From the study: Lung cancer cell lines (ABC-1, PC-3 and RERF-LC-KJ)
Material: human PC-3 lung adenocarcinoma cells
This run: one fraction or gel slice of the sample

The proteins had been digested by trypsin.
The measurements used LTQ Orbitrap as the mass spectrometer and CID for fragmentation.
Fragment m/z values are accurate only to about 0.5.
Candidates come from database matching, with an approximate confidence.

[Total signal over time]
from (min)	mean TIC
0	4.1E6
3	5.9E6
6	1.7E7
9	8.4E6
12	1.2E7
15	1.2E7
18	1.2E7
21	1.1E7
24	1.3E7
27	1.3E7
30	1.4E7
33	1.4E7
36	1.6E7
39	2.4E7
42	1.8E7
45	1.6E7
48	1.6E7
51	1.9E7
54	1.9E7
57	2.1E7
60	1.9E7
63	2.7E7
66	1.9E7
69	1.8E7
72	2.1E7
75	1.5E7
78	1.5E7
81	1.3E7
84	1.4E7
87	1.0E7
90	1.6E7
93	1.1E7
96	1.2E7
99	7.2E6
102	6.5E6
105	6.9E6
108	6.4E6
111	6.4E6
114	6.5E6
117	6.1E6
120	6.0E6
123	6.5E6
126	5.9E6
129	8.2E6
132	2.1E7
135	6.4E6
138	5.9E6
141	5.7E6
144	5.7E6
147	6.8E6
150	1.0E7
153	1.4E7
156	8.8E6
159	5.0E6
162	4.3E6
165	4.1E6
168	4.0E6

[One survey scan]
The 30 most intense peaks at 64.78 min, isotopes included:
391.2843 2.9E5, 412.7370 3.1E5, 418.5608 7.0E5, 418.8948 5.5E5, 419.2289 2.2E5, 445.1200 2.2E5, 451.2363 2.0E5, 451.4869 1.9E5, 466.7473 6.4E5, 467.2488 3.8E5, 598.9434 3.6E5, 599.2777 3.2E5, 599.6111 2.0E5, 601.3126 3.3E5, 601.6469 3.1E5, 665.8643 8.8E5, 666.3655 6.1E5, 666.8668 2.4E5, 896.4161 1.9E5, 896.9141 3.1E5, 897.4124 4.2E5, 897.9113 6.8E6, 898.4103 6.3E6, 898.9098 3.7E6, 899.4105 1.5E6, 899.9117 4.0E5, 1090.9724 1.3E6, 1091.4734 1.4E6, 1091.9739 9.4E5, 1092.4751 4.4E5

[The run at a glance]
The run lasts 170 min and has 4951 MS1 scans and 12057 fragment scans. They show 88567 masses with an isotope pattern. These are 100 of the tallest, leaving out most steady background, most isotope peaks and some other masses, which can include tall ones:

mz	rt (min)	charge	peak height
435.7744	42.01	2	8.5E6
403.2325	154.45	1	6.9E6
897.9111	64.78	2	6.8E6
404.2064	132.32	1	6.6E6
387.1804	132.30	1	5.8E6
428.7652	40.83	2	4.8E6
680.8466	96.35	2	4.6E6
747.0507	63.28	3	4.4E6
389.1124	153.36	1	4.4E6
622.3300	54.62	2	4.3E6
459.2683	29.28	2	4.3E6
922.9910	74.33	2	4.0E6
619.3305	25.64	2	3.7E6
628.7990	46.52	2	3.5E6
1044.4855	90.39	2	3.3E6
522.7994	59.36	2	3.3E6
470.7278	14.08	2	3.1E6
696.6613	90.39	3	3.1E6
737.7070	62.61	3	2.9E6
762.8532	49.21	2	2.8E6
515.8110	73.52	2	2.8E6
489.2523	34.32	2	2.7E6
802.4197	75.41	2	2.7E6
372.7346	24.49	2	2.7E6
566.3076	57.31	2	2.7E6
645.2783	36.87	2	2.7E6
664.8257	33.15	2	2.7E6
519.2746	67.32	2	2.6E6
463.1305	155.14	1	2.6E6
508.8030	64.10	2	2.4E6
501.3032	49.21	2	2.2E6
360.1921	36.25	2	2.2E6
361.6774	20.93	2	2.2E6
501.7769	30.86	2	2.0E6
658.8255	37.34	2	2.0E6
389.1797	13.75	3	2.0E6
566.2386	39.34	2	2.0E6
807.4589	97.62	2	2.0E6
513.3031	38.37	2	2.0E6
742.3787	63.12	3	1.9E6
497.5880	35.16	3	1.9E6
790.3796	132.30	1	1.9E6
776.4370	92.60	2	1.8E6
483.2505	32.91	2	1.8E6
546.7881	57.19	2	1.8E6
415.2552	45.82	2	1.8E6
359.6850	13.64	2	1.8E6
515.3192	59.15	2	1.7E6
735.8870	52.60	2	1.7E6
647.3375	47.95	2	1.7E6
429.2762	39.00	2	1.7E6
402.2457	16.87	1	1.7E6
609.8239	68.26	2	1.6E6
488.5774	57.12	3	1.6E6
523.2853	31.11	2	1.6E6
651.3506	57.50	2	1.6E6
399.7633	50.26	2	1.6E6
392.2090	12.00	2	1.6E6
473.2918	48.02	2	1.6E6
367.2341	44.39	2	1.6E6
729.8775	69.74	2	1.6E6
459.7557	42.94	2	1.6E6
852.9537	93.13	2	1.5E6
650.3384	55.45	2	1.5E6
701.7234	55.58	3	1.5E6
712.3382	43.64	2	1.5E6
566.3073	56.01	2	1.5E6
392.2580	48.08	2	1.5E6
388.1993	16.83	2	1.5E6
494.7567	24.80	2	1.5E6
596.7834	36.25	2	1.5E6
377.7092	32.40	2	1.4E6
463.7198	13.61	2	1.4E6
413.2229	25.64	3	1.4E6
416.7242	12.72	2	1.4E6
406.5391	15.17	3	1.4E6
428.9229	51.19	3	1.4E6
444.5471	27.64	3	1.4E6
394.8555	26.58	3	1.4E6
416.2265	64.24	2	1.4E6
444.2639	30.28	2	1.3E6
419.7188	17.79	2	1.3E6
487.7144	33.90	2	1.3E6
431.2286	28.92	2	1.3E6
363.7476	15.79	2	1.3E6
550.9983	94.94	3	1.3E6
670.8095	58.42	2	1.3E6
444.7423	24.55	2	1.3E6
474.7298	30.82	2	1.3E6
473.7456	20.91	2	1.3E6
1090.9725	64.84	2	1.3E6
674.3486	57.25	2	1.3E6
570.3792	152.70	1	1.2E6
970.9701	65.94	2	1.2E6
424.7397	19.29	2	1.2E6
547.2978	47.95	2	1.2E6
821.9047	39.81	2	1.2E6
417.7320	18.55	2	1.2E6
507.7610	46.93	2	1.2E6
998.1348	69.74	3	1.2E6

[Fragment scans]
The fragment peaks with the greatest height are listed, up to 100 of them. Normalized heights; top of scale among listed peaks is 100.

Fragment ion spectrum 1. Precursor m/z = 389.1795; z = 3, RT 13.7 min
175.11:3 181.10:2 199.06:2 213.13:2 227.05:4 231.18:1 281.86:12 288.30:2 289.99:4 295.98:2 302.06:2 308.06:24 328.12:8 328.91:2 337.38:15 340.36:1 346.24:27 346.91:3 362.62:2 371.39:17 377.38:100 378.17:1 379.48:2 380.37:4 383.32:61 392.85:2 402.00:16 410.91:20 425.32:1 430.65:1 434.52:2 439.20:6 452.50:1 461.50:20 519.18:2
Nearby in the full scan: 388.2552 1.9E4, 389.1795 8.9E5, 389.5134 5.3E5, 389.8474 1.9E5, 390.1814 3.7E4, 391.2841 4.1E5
Peptide candidates: {"EDTEEHHLR": "almost certain, 99%"}
Source protein: Heterogeneous nuclear ribonucleoprotein A1 (HNRNPA1, P09651) (or a close relative)
Ion assignments: 175.11 y1+ | 281.86 y4++ | 410.91 y6++ | 461.50 y7++ | 308.06 y7+++ | 371.39 b6++ | 337.38 y5-H2O++ | 227.05 b2-H2O+ | 328.12 b3-H2O+ | 346.24 y5++ or b3+ | 383.32 precursor-H2O+++

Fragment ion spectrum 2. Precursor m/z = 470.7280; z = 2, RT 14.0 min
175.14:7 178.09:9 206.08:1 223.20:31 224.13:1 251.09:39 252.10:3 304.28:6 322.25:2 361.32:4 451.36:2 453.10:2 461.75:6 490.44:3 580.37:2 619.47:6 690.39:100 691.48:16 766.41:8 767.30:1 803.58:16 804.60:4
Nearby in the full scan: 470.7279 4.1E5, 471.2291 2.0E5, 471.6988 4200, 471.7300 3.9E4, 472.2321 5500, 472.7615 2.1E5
Peptide candidates: {"HIAEEADR": "almost certain, 99%"}
Source protein: Tropomyosin alpha-4 chain (TPM4, P67936) (or a close relative)
Ion assignments: 175.14 y1+ | 361.32 y3+ | 490.44 y4+ | 619.47 y5+ | 690.39 y6+ | 803.58 y7+ | 251.09 b2+ | 322.25 b3+ | 451.36 b4+ | 580.37 b5+ | 766.41 b7+ | 304.28 b3-H2O+ | 223.20 a2+ | 461.75 precursor-H2O++ | 691.48 y6+ isotope | 767.30 b7+ isotope | 804.60 y7+ isotope

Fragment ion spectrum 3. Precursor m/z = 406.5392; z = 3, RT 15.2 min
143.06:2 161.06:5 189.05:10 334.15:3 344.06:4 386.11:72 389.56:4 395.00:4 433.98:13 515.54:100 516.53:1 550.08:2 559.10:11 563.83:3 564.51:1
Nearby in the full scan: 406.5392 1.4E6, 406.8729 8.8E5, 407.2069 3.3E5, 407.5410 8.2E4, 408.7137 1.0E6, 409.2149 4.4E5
Peptide candidates: {"TSYAQHQQVR": "highly likely, 90%"}
Source protein: Small ribosomal subunit protein eS1 (RPS3A, P61247)
Ion assignments: 433.98 y7++ | 515.54 y8++ | 344.06 y8+++ | 559.10 y9++ | 189.05 b2+ | 161.06 a2+

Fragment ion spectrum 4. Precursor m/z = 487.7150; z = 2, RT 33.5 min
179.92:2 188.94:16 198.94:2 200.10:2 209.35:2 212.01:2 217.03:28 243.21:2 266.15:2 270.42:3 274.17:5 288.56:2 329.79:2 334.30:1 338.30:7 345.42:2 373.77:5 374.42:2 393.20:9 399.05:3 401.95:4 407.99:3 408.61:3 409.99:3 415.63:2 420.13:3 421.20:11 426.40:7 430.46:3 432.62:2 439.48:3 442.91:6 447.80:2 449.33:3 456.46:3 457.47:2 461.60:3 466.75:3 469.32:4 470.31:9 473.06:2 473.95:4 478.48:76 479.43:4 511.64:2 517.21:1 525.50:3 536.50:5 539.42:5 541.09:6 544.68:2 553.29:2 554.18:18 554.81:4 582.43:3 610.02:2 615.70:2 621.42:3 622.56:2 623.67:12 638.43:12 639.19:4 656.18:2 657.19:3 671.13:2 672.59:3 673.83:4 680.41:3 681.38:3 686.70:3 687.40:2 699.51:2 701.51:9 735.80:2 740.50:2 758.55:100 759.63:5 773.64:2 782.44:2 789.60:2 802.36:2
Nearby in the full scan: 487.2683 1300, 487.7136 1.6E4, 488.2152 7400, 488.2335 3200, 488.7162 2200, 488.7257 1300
Peptide candidates: {"SEGFDTYR": "highly likely, 95%"}
Source protein: Proliferating cell nuclear antigen (PCNA, P12004)
Ion assignments: 338.30 y2+ | 554.18 y4+ | 701.51 y5+ | 758.55 y6+ | 217.03 b2+ | 274.17 b3+ | 421.20 b4+ | 740.50 y6-H2O+ | 188.94 a2+ | 393.20 a4+ | 478.48 precursor-H2O++ | 759.63 y6+ isotope

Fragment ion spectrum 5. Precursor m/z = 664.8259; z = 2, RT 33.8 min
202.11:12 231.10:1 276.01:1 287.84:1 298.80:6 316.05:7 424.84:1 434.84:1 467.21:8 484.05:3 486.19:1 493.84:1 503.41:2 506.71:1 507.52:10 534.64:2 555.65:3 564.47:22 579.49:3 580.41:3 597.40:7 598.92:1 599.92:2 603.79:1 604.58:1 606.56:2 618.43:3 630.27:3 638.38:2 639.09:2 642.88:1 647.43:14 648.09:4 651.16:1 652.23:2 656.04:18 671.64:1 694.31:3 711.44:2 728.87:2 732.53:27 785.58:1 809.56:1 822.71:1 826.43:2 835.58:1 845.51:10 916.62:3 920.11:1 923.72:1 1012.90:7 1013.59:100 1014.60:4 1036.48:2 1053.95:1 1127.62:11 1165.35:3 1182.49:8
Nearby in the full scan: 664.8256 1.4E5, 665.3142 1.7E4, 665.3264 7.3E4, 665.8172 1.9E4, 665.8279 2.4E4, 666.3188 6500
Peptide candidates: {"NSNPALNDNLEK": "almost certain, 99%"}
Source protein: Chloride intracellular channel protein 1 (CLIC1, O00299)
Ion assignments: 618.43 y5+ | 732.53 y6+ | 845.51 y7+ | 916.62 y8+ | 1013.59 y9+ | 507.52 y9++ | 1127.62 y10+ | 564.47 y10++ | 202.11 b2+ | 316.05 b3+ | 484.05 b5+ | 597.40 b6+ | 1182.49 b11+ | 467.21 b5-NH3+ | 579.49 b6-H2O+ | 694.31 b7-NH3+ | 656.04 precursor-H2O++ | 1014.60 y9+ isotope

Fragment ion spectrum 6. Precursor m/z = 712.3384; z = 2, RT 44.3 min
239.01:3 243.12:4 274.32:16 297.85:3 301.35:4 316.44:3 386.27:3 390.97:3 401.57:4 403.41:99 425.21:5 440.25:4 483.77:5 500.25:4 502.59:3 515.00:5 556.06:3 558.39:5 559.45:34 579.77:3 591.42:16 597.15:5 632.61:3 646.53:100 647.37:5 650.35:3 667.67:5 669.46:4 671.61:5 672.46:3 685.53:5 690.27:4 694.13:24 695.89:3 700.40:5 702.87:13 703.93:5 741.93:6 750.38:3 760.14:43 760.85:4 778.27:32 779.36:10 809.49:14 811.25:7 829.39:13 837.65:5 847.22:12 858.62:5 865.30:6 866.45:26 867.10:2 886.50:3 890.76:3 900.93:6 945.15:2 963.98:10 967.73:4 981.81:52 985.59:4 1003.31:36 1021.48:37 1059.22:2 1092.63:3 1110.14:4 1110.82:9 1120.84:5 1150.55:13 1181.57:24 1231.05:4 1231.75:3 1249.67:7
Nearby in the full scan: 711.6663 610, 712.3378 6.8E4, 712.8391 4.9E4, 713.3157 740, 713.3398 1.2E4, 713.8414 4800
Peptide candidates: {"ELAEDGYSGVEVR": "almost certain, 99%"}
Source protein: Small ribosomal subunit protein uS3 (RPS3, P23396)
Ion assignments: 274.32 y2+ | 403.41 y3+ | 502.59 y4+ | 559.45 y5+ | 646.53 y6+ | 809.49 y7+ | 866.45 y8+ | 981.81 y9+ | 1110.82 y10+ | 1181.57 y11+ | 591.42 y11++ | 243.12 b2+ | 558.39 b5+ | 778.27 b7+ | 865.30 b8+ | 1021.48 b10+ | 1150.55 b11+ | 1249.67 b12+ | 386.27 y3-NH3+ | 1092.63 y10-H2O+ | 425.21 b4-H2O+ | 1231.75 b12-H2O+ | 750.38 a7+ | 647.37 y6+ isotope | 779.36 b7+ isotope

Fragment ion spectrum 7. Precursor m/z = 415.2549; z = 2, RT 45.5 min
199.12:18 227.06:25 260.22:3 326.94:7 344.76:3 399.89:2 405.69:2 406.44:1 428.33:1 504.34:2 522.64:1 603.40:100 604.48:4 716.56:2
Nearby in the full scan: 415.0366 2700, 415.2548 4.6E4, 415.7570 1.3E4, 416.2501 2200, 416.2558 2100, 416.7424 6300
Peptide candidates: {"IIVDELK": "highly likely, 90%"}
Source protein: Small ribosomal subunit protein RACK1 (RACK1, P63244)
Ion assignments: 260.22 y2+ | 603.40 y5+ | 227.06 b2+ | 199.12 a2+ | 604.48 y5+ isotope

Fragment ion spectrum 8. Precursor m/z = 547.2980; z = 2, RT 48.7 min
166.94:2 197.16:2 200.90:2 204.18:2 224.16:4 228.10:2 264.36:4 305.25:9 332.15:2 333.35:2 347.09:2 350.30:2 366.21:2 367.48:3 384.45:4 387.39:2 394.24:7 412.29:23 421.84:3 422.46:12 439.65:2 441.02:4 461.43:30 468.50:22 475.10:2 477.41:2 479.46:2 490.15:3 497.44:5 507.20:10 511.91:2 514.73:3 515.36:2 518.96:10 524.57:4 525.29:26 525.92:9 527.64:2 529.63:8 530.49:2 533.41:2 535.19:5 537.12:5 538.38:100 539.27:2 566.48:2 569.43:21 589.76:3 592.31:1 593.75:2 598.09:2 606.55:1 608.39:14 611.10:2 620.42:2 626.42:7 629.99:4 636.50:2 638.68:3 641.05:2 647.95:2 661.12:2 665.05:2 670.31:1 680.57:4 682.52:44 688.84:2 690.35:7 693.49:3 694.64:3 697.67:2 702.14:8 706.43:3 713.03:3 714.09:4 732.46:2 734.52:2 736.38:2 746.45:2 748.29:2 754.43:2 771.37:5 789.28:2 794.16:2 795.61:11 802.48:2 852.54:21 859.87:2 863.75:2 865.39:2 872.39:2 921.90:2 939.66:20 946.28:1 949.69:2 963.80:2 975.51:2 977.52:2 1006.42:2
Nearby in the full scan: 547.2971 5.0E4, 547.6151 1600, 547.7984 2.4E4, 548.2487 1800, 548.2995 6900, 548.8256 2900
Peptide candidates: {"GPSGLLTYTGK": "almost certain, 99%"}
Source protein: NADH-cytochrome b5 reductase 1 (CYB5R1, Q9UHQ9)
Ion assignments: 204.18 y2+ | 305.25 y3+ | 468.50 y4+ | 569.43 y5+ | 682.52 y6+ | 795.61 y7+ | 852.54 y8+ | 939.66 y9+ | 518.96 y10++ | 412.29 b5+ | 525.29 b6+ | 626.42 b7+ | 461.43 y9-H2O++ | 224.16 b3-H2O+ | 394.24 b5-H2O+ | 608.39 b7-H2O+ | 497.44 a6+ | 538.38 precursor-H2O++

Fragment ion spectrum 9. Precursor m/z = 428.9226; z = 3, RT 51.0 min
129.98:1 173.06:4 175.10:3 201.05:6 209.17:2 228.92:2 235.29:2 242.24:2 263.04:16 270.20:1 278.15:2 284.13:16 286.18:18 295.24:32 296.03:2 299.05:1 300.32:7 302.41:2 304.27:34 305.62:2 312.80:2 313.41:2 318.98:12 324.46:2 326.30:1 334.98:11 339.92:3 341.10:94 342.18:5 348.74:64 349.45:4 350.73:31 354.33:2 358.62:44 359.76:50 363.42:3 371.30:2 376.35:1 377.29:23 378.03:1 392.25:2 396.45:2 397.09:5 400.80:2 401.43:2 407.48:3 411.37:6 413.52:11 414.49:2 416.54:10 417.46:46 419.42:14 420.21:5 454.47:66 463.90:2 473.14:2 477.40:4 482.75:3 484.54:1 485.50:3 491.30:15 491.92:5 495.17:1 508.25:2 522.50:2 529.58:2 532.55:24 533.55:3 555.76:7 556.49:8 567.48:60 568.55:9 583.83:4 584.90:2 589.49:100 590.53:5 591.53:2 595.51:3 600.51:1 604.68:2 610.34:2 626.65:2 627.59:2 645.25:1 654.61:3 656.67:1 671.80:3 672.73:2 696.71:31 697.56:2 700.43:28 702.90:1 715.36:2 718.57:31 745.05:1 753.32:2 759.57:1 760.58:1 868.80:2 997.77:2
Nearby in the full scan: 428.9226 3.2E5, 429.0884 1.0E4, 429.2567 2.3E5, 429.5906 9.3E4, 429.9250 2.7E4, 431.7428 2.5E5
Peptide candidates: {"KLVIIEGDLER": "almost certain, 99%"}
Source protein: Tropomyosin alpha-3 chain (TPM3, P06753)
Ion assignments: 304.27 y2+ | 417.46 y3+ | 532.55 y4+ | 589.49 y5+ | 295.24 y5++ | 718.57 y6+ | 359.76 y6++ | 416.54 y7++ | 454.47 b4+ | 567.48 b5+ | 284.13 b5++ | 696.71 b6+ | 348.74 b6++ | 377.29 b7++ | 491.30 b9++ | 700.43 y6-H2O+ | 286.18 y2-H2O+ or y5-H2O++ | 533.55 y4+ isotope | 568.55 b5+ isotope | 590.53 y5+ isotope | 697.56 b6+ isotope

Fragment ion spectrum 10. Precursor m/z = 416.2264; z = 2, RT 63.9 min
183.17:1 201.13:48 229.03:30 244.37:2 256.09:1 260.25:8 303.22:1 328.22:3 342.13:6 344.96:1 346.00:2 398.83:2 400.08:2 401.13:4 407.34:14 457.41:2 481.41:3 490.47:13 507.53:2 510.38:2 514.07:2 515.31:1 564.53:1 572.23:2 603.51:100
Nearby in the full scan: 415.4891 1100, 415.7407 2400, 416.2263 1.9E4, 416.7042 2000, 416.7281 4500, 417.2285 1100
Peptide candidates: {"DLIDDLK": "about even, 45%", "DLLDDLK": "about even, 45%"}
The sequence fits with Ile and with Leu.
Source protein: Annexin A5 (ANXA5, P08758) (or a close relative)
Ion assignments for the leading candidate: 260.25 y2+ | 490.47 y4+ | 603.51 y5+ | 229.03 b2+ | 342.13 b3+ | 201.13 a2+ | 407.34 precursor-H2O++

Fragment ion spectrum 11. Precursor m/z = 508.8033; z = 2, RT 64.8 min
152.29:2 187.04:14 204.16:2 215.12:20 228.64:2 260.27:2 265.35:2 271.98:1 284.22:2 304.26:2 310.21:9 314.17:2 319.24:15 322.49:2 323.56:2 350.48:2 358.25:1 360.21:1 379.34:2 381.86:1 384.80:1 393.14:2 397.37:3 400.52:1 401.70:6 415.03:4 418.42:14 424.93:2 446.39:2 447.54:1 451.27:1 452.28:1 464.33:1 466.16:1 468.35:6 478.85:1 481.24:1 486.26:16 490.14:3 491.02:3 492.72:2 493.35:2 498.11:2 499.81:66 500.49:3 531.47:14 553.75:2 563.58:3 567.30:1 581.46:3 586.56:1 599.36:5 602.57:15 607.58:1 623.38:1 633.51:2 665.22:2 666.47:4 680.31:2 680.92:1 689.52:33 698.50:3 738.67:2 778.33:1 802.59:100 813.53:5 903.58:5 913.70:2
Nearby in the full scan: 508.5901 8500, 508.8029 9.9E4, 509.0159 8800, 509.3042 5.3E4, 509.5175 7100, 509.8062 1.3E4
Peptide candidates: {"LTLSALVDGK": "almost certain, 99%"}
Source protein: Non-selective voltage-gated ion channel VDAC2 (VDAC2, P45880)
Ion assignments: 319.24 y3+ | 418.42 y4+ | 531.47 y5+ | 602.57 y6+ | 689.52 y7+ | 802.59 y8+ | 401.70 y8++ | 903.58 y9+ | 215.12 b2+ | 486.26 b5+ | 599.36 b6+ | 698.50 b7+ | 813.53 b8+ | 310.21 b3-H2O+ | 397.37 b4-H2O+ | 468.35 b5-H2O+ | 581.46 b6-H2O+ | 187.04 a2+ or y2-NH3+ | 499.81 precursor-H2O++

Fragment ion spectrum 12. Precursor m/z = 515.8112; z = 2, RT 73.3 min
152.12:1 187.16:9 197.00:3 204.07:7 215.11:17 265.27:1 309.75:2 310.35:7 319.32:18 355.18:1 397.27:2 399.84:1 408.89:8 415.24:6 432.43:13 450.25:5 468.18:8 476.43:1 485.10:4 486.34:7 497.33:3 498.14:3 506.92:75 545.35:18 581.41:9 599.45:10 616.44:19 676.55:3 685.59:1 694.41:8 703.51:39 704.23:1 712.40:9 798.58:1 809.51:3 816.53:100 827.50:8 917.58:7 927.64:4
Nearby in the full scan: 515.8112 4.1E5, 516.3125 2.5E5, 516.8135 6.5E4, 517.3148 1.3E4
Peptide candidates: {"LTLSALLDGK": "highly likely, 90%", "LTLSALIDGK": "less likely, 5%"}
The sequence fits with Ile and with Leu.
Source protein: Non-selective voltage-gated ion channel VDAC1 (VDAC1, P21796) (or a close relative)
Ion assignments for the leading candidate: 204.07 y2+ | 319.32 y3+ | 432.43 y4+ | 545.35 y5+ | 616.44 y6+ | 703.51 y7+ | 816.53 y8+ | 408.89 y8++ | 917.58 y9+ | 215.11 b2+ | 486.34 b5+ | 599.45 b6+ | 712.40 b7+ | 827.50 b8+ | 798.58 y8-H2O+ | 310.35 b3-H2O+ | 397.27 b4-H2O+ | 581.41 b6-H2O+ | 694.41 b7-H2O+ | 809.51 b8-H2O+ | 187.16 a2+ or y2-NH3+ | 506.92 precursor-H2O++

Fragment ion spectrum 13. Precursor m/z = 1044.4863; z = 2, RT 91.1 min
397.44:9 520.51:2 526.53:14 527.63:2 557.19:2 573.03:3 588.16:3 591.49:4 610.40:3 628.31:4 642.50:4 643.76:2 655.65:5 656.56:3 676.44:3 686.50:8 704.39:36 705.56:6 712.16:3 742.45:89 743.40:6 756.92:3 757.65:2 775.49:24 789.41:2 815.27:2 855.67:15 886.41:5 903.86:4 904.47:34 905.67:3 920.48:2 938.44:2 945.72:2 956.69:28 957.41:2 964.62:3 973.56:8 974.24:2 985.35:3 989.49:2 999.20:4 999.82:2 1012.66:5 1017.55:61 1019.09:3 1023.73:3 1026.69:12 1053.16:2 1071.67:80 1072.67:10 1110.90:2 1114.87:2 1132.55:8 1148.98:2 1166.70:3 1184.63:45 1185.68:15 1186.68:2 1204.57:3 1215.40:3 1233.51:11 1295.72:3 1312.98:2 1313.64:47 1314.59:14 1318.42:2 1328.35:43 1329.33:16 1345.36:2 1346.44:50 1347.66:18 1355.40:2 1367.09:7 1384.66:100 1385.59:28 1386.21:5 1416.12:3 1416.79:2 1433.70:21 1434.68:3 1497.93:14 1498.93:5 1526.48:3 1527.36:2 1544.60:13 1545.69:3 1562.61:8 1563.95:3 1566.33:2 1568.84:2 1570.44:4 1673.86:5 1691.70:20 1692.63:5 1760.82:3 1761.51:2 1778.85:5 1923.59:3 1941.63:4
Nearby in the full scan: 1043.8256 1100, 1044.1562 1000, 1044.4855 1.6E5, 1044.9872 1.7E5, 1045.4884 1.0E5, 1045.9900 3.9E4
Peptide candidates: {"AAFDDAIAELDTLSEESYK": "almost certain, 99%"}
Source protein: 14-3-3 protein epsilon (YWHAE, P62258)
Ion assignments: 397.44 y3+ | 526.53 y4+ | 742.45 y6+ | 855.67 y7+ | 956.69 y8+ | 1071.67 y9+ | 1184.63 y10+ | 1313.64 y11+ | 1384.66 y12+ | 1497.93 y13+ | 1568.84 y14+ | 973.56 y17++ | 591.49 b6+ | 704.39 b7+ | 775.49 b8+ | 904.47 b9+ | 1017.55 b10+ | 1132.55 b11+ | 1233.51 b12+ | 1346.44 b13+ | 1433.70 b14+ | 1562.61 b15+ | 1691.70 b16+ | 1778.85 b17+ | 938.44 y8-H2O+ | 1166.70 y10-H2O+ | 1295.72 y11-H2O+ | 686.50 b7-H2O+ | 886.41 b9-H2O+ | 1544.60 b15-H2O+ | 1673.86 b16-H2O+ | 1760.82 b17-H2O+ | 676.44 a7+ | 527.63 y4+ isotope | 705.56 b7+ isotope | 743.40 y6+ isotope | 905.67 b9+ isotope | 1072.67 y9+ isotope | 1185.68 y10+ isotope | 1314.59 y11+ isotope | 1385.59 y12+ isotope | 1434.68 b14+ isotope | 1498.93 y13+ isotope | 1545.69 b15-H2O+ isotope | 1692.63 b16+ isotope

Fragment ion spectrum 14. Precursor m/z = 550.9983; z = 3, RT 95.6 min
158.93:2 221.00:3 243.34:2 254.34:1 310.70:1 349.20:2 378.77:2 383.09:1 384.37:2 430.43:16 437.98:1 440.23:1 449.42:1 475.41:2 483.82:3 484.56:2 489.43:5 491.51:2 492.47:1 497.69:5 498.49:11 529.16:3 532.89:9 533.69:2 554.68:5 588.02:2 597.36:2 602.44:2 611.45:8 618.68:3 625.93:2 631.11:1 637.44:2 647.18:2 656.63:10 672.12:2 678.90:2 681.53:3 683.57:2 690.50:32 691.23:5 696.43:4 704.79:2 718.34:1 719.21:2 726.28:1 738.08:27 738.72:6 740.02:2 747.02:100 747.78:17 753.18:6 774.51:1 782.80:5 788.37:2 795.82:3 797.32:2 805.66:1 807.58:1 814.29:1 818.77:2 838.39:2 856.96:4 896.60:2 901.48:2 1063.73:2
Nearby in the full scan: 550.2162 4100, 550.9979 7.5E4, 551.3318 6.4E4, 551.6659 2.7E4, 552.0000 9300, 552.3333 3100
Peptide candidates: {"SALSGHLETVILGLLK": "almost certain, 99%"}
Source protein: Annexin A2 (ANXA2, P07355) (or a close relative)
Ion assignments: 430.43 y4+ | 656.63 y6+ | 856.96 y8+ | 618.68 y11++ | 647.18 y12++ | 690.50 y13++ | 747.02 y14++ | 782.80 y15++ | 795.82 b8+ | 498.49 b10++ | 611.45 b12++ | 753.18 b15++ | 484.56 y9-H2O++ | 738.08 y14-H2O++ | 489.43 b10-H2O++

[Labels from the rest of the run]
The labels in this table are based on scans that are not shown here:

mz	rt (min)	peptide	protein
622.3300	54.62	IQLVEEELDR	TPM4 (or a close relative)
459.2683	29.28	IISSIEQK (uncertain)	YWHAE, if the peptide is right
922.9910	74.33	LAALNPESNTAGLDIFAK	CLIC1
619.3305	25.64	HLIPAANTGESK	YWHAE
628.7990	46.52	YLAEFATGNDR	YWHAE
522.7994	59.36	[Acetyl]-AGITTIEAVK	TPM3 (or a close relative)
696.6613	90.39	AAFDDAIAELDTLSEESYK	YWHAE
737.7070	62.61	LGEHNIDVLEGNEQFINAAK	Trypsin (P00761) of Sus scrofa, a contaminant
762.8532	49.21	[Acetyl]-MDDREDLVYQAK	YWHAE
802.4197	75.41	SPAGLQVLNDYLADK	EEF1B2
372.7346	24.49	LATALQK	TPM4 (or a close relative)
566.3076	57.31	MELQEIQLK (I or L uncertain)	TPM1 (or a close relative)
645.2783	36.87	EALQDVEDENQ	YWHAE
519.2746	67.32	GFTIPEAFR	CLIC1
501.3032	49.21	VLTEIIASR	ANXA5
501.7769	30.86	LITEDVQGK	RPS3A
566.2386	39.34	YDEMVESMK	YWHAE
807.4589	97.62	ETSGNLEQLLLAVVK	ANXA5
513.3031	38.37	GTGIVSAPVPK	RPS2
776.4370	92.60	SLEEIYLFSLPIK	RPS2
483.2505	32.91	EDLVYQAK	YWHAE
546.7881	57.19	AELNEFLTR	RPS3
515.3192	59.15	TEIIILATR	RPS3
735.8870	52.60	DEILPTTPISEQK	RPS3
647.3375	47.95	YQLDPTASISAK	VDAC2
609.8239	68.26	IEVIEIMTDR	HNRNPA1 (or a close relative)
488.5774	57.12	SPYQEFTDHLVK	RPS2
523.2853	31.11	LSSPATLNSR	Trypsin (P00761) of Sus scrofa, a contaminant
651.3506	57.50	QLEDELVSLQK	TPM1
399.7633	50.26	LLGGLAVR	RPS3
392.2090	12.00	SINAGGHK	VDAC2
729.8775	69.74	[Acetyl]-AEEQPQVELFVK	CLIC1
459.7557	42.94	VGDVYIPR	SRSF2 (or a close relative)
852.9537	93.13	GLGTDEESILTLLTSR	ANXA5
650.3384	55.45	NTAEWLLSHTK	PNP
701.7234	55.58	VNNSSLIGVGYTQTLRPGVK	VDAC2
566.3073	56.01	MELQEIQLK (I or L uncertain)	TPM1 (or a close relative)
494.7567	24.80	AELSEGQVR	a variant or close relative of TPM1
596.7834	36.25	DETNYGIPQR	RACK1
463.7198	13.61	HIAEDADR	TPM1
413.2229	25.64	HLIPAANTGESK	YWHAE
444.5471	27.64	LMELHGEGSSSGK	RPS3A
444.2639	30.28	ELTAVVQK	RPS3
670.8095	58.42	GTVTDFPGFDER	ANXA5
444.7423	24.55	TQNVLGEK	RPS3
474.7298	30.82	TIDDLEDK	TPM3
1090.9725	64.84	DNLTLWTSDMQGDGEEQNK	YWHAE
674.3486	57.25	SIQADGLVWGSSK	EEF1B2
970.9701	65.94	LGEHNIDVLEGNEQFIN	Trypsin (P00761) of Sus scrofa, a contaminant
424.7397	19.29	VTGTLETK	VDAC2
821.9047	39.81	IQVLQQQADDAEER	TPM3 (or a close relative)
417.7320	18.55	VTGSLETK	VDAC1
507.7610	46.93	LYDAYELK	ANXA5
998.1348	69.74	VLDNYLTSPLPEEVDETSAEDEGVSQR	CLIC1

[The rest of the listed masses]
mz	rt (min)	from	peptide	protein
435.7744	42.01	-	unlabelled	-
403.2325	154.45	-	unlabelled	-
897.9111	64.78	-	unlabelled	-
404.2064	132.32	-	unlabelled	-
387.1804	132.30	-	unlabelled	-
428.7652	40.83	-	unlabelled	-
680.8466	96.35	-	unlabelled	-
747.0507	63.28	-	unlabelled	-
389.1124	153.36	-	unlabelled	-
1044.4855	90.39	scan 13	AAFDDAIAELDTLSEESYK	YWHAE
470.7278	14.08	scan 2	HIAEEADR	TPM4 (or a close relative)
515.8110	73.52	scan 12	LTLSALLDGK	VDAC1 (or a close relative)
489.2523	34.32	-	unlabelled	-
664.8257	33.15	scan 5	NSNPALNDNLEK	CLIC1
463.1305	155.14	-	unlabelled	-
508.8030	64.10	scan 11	LTLSALVDGK	VDAC2
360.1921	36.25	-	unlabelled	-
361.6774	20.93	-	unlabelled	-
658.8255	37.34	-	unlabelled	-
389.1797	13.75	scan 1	EDTEEHHLR	HNRNPA1 (or a close relative)
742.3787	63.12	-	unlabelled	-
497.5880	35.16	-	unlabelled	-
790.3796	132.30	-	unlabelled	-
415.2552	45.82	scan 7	IIVDELK	RACK1
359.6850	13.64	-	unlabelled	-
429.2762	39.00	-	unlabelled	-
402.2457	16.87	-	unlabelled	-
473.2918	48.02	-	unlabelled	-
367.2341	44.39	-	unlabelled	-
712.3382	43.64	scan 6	ELAEDGYSGVEVR	RPS3
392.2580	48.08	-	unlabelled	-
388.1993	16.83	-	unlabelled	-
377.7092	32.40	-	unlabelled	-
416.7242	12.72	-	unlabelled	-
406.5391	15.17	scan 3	TSYAQHQQVR	RPS3A
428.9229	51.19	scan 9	KLVIIEGDLER	TPM3
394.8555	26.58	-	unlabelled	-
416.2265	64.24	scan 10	DLIDDLK (I or L uncertain)	ANXA5 (or a close relative)
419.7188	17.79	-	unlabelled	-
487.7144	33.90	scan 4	SEGFDTYR	PCNA
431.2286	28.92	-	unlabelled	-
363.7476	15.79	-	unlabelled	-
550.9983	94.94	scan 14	SALSGHLETVILGLLK	ANXA2 (or a close relative)
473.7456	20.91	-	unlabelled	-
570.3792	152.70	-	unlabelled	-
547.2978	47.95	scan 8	GPSGLLTYTGK	CYB5R1

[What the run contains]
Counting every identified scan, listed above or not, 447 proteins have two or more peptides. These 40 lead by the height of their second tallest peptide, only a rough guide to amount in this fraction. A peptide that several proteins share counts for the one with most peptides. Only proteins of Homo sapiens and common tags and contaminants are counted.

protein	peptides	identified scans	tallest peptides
14-3-3 protein epsilon (YWHAE, P62258)	18	84	6.1E6 5.6E6 4.5E6
Tropomyosin alpha-4 chain (TPM4, P67936)	17	24	4.3E6 3.6E6 3.1E6
Trypsin (P00761, Sus scrofa), a common contaminant	6	16	8.3E6 2.9E6 1.6E6
Chloride intracellular channel protein 1 (CLIC1, O00299)	12	25	4.0E6 2.7E6 2.6E6
Non-selective voltage-gated ion channel VDAC1 (VDAC1, P21796)	17	33	2.8E6 2.4E6 1.2E6
Annexin A5 (ANXA5, P08758)	20	37	2.2E6 2.0E6 1.9E6
Small ribosomal subunit protein uS5 (RPS2, P15880)	10	21	2.0E6 1.8E6 1.6E6
Small ribosomal subunit protein uS3 (RPS3, P23396)	18	35	1.8E6 1.7E6 1.7E6
Non-selective voltage-gated ion channel VDAC2 (VDAC2, P45880)	12	20	2.4E6 1.7E6 1.6E6
Tropomyosin alpha-1 chain (TPM1, P09493)	16	28	2.7E6 1.6E6 1.5E6
Heterogeneous nuclear ribonucleoprotein A1 (HNRNPA1, P09651) (or a close relative)	12	21	2.0E6 1.6E6 1.2E6
Small ribosomal subunit protein RACK1 (RACK1, P63244)	16	26	1.8E6 1.5E6 9.9E5
Small ribosomal subunit protein eS1 (RPS3A, P61247)	11	23	2.0E6 1.4E6 1.4E6
Complement component 1 Q subcomponent-binding protein, mitochondrial (C1QBP, Q07021)	8	18	1.5E6 1.4E6 8.3E5
Elongation factor 1-beta (EEF1B2, P24534)	5	15	2.7E6 1.3E6 1.1E6
Isoform 2 of Tropomyosin alpha-3 chain (TPM3, P06753-2)	6	10	3.3E6 1.3E6 1.2E6
NADH-cytochrome b5 reductase 1 (CYB5R1, Q9UHQ9)	15	27	1.2E6 1.2E6 1.1E6
Proliferating cell nuclear antigen (PCNA, P12004)	12	26	1.3E6 1.1E6 1.1E6
Electron transfer flavoprotein subunit alpha, mitochondrial (ETFA, P13804)	12	23	1.1E6 1.1E6 7.5E5
Tropomyosin alpha-3 chain (TPM3, P06753)	4	6	1.4E6 1.1E6 5.4E4
Purine nucleoside phosphorylase (PNP, P00491)	18	39	1.5E6 9.9E5 9.7E5
Inorganic pyrophosphatase (PPA1, Q15181)	16	30	9.8E5 9.3E5 8.9E5
Large ribosomal subunit protein uL2 (RPL8, P62917)	6	8	1.1E6 8.1E5 6.2E5
Vesicle-associated membrane protein-associated protein A (VAPA, Q9P0L0)	7	12	1.0E6 7.6E5 5.6E5
Acidic leucine-rich nuclear phosphoprotein 32 family member E (ANP32E, Q9BTT0)	7	12	9.8E5 7.1E5 2.1E5
Glyceraldehyde-3-phosphate dehydrogenase (GAPDH, P04406)	11	25	7.3E5 6.9E5 4.9E5
Small ribosomal subunit protein eS4, X isoform (RPS4X, P62701)	11	14	6.8E5 6.6E5 5.4E5
Proteasome subunit alpha type-1 (PSMA1, P25786)	14	20	6.7E5 6.4E5 6.1E5
Glyoxalase domain-containing protein 4 (GLOD4, Q9HC38)	12	16	7.1E5 6.4E5 4.4E5
Serine/arginine-rich splicing factor 2 (SRSF2, Q01130)	4	13	1.6E6 6.3E5 5.1E5
14-3-3 protein zeta/delta (YWHAZ, P63104)	8	14	6.2E5 6.2E5 5.6E5
Cyclin-dependent kinase 1 (CDK1, P06493)	18	27	6.7E5 6.1E5 4.9E5
Signal recognition particle receptor subunit beta (SRPRB, Q9Y5M8)	8	10	7.1E5 6.1E5 5.7E5
Small ribosomal subunit protein eS6 (RPS6, P62753)	6	9	6.7E5 6.1E5 4.5E5
V-type proton ATPase subunit E 1 (ATP6V1E1, P36543)	11	19	6.6E5 6.0E5 5.3E5
Annexin A2 (ANXA2, P07355)	14	25	1.3E6 5.9E5 5.7E5
ELAV-like protein 1 (ELAVL1, Q15717)	13	20	7.4E5 5.8E5 4.3E5
Serine/arginine-rich splicing factor 7 (SRSF7, Q16629)	5	8	8.5E5 5.8E5 5.2E5
Actin, cytoplasmic 2 (ACTG1, P63261)	15	24	8.7E5 5.6E5 5.6E5
CYFIP-related Rac1 interactor B (CYRIB, Q9NUQ9)	12	19	5.8E5 5.6E5 4.2E5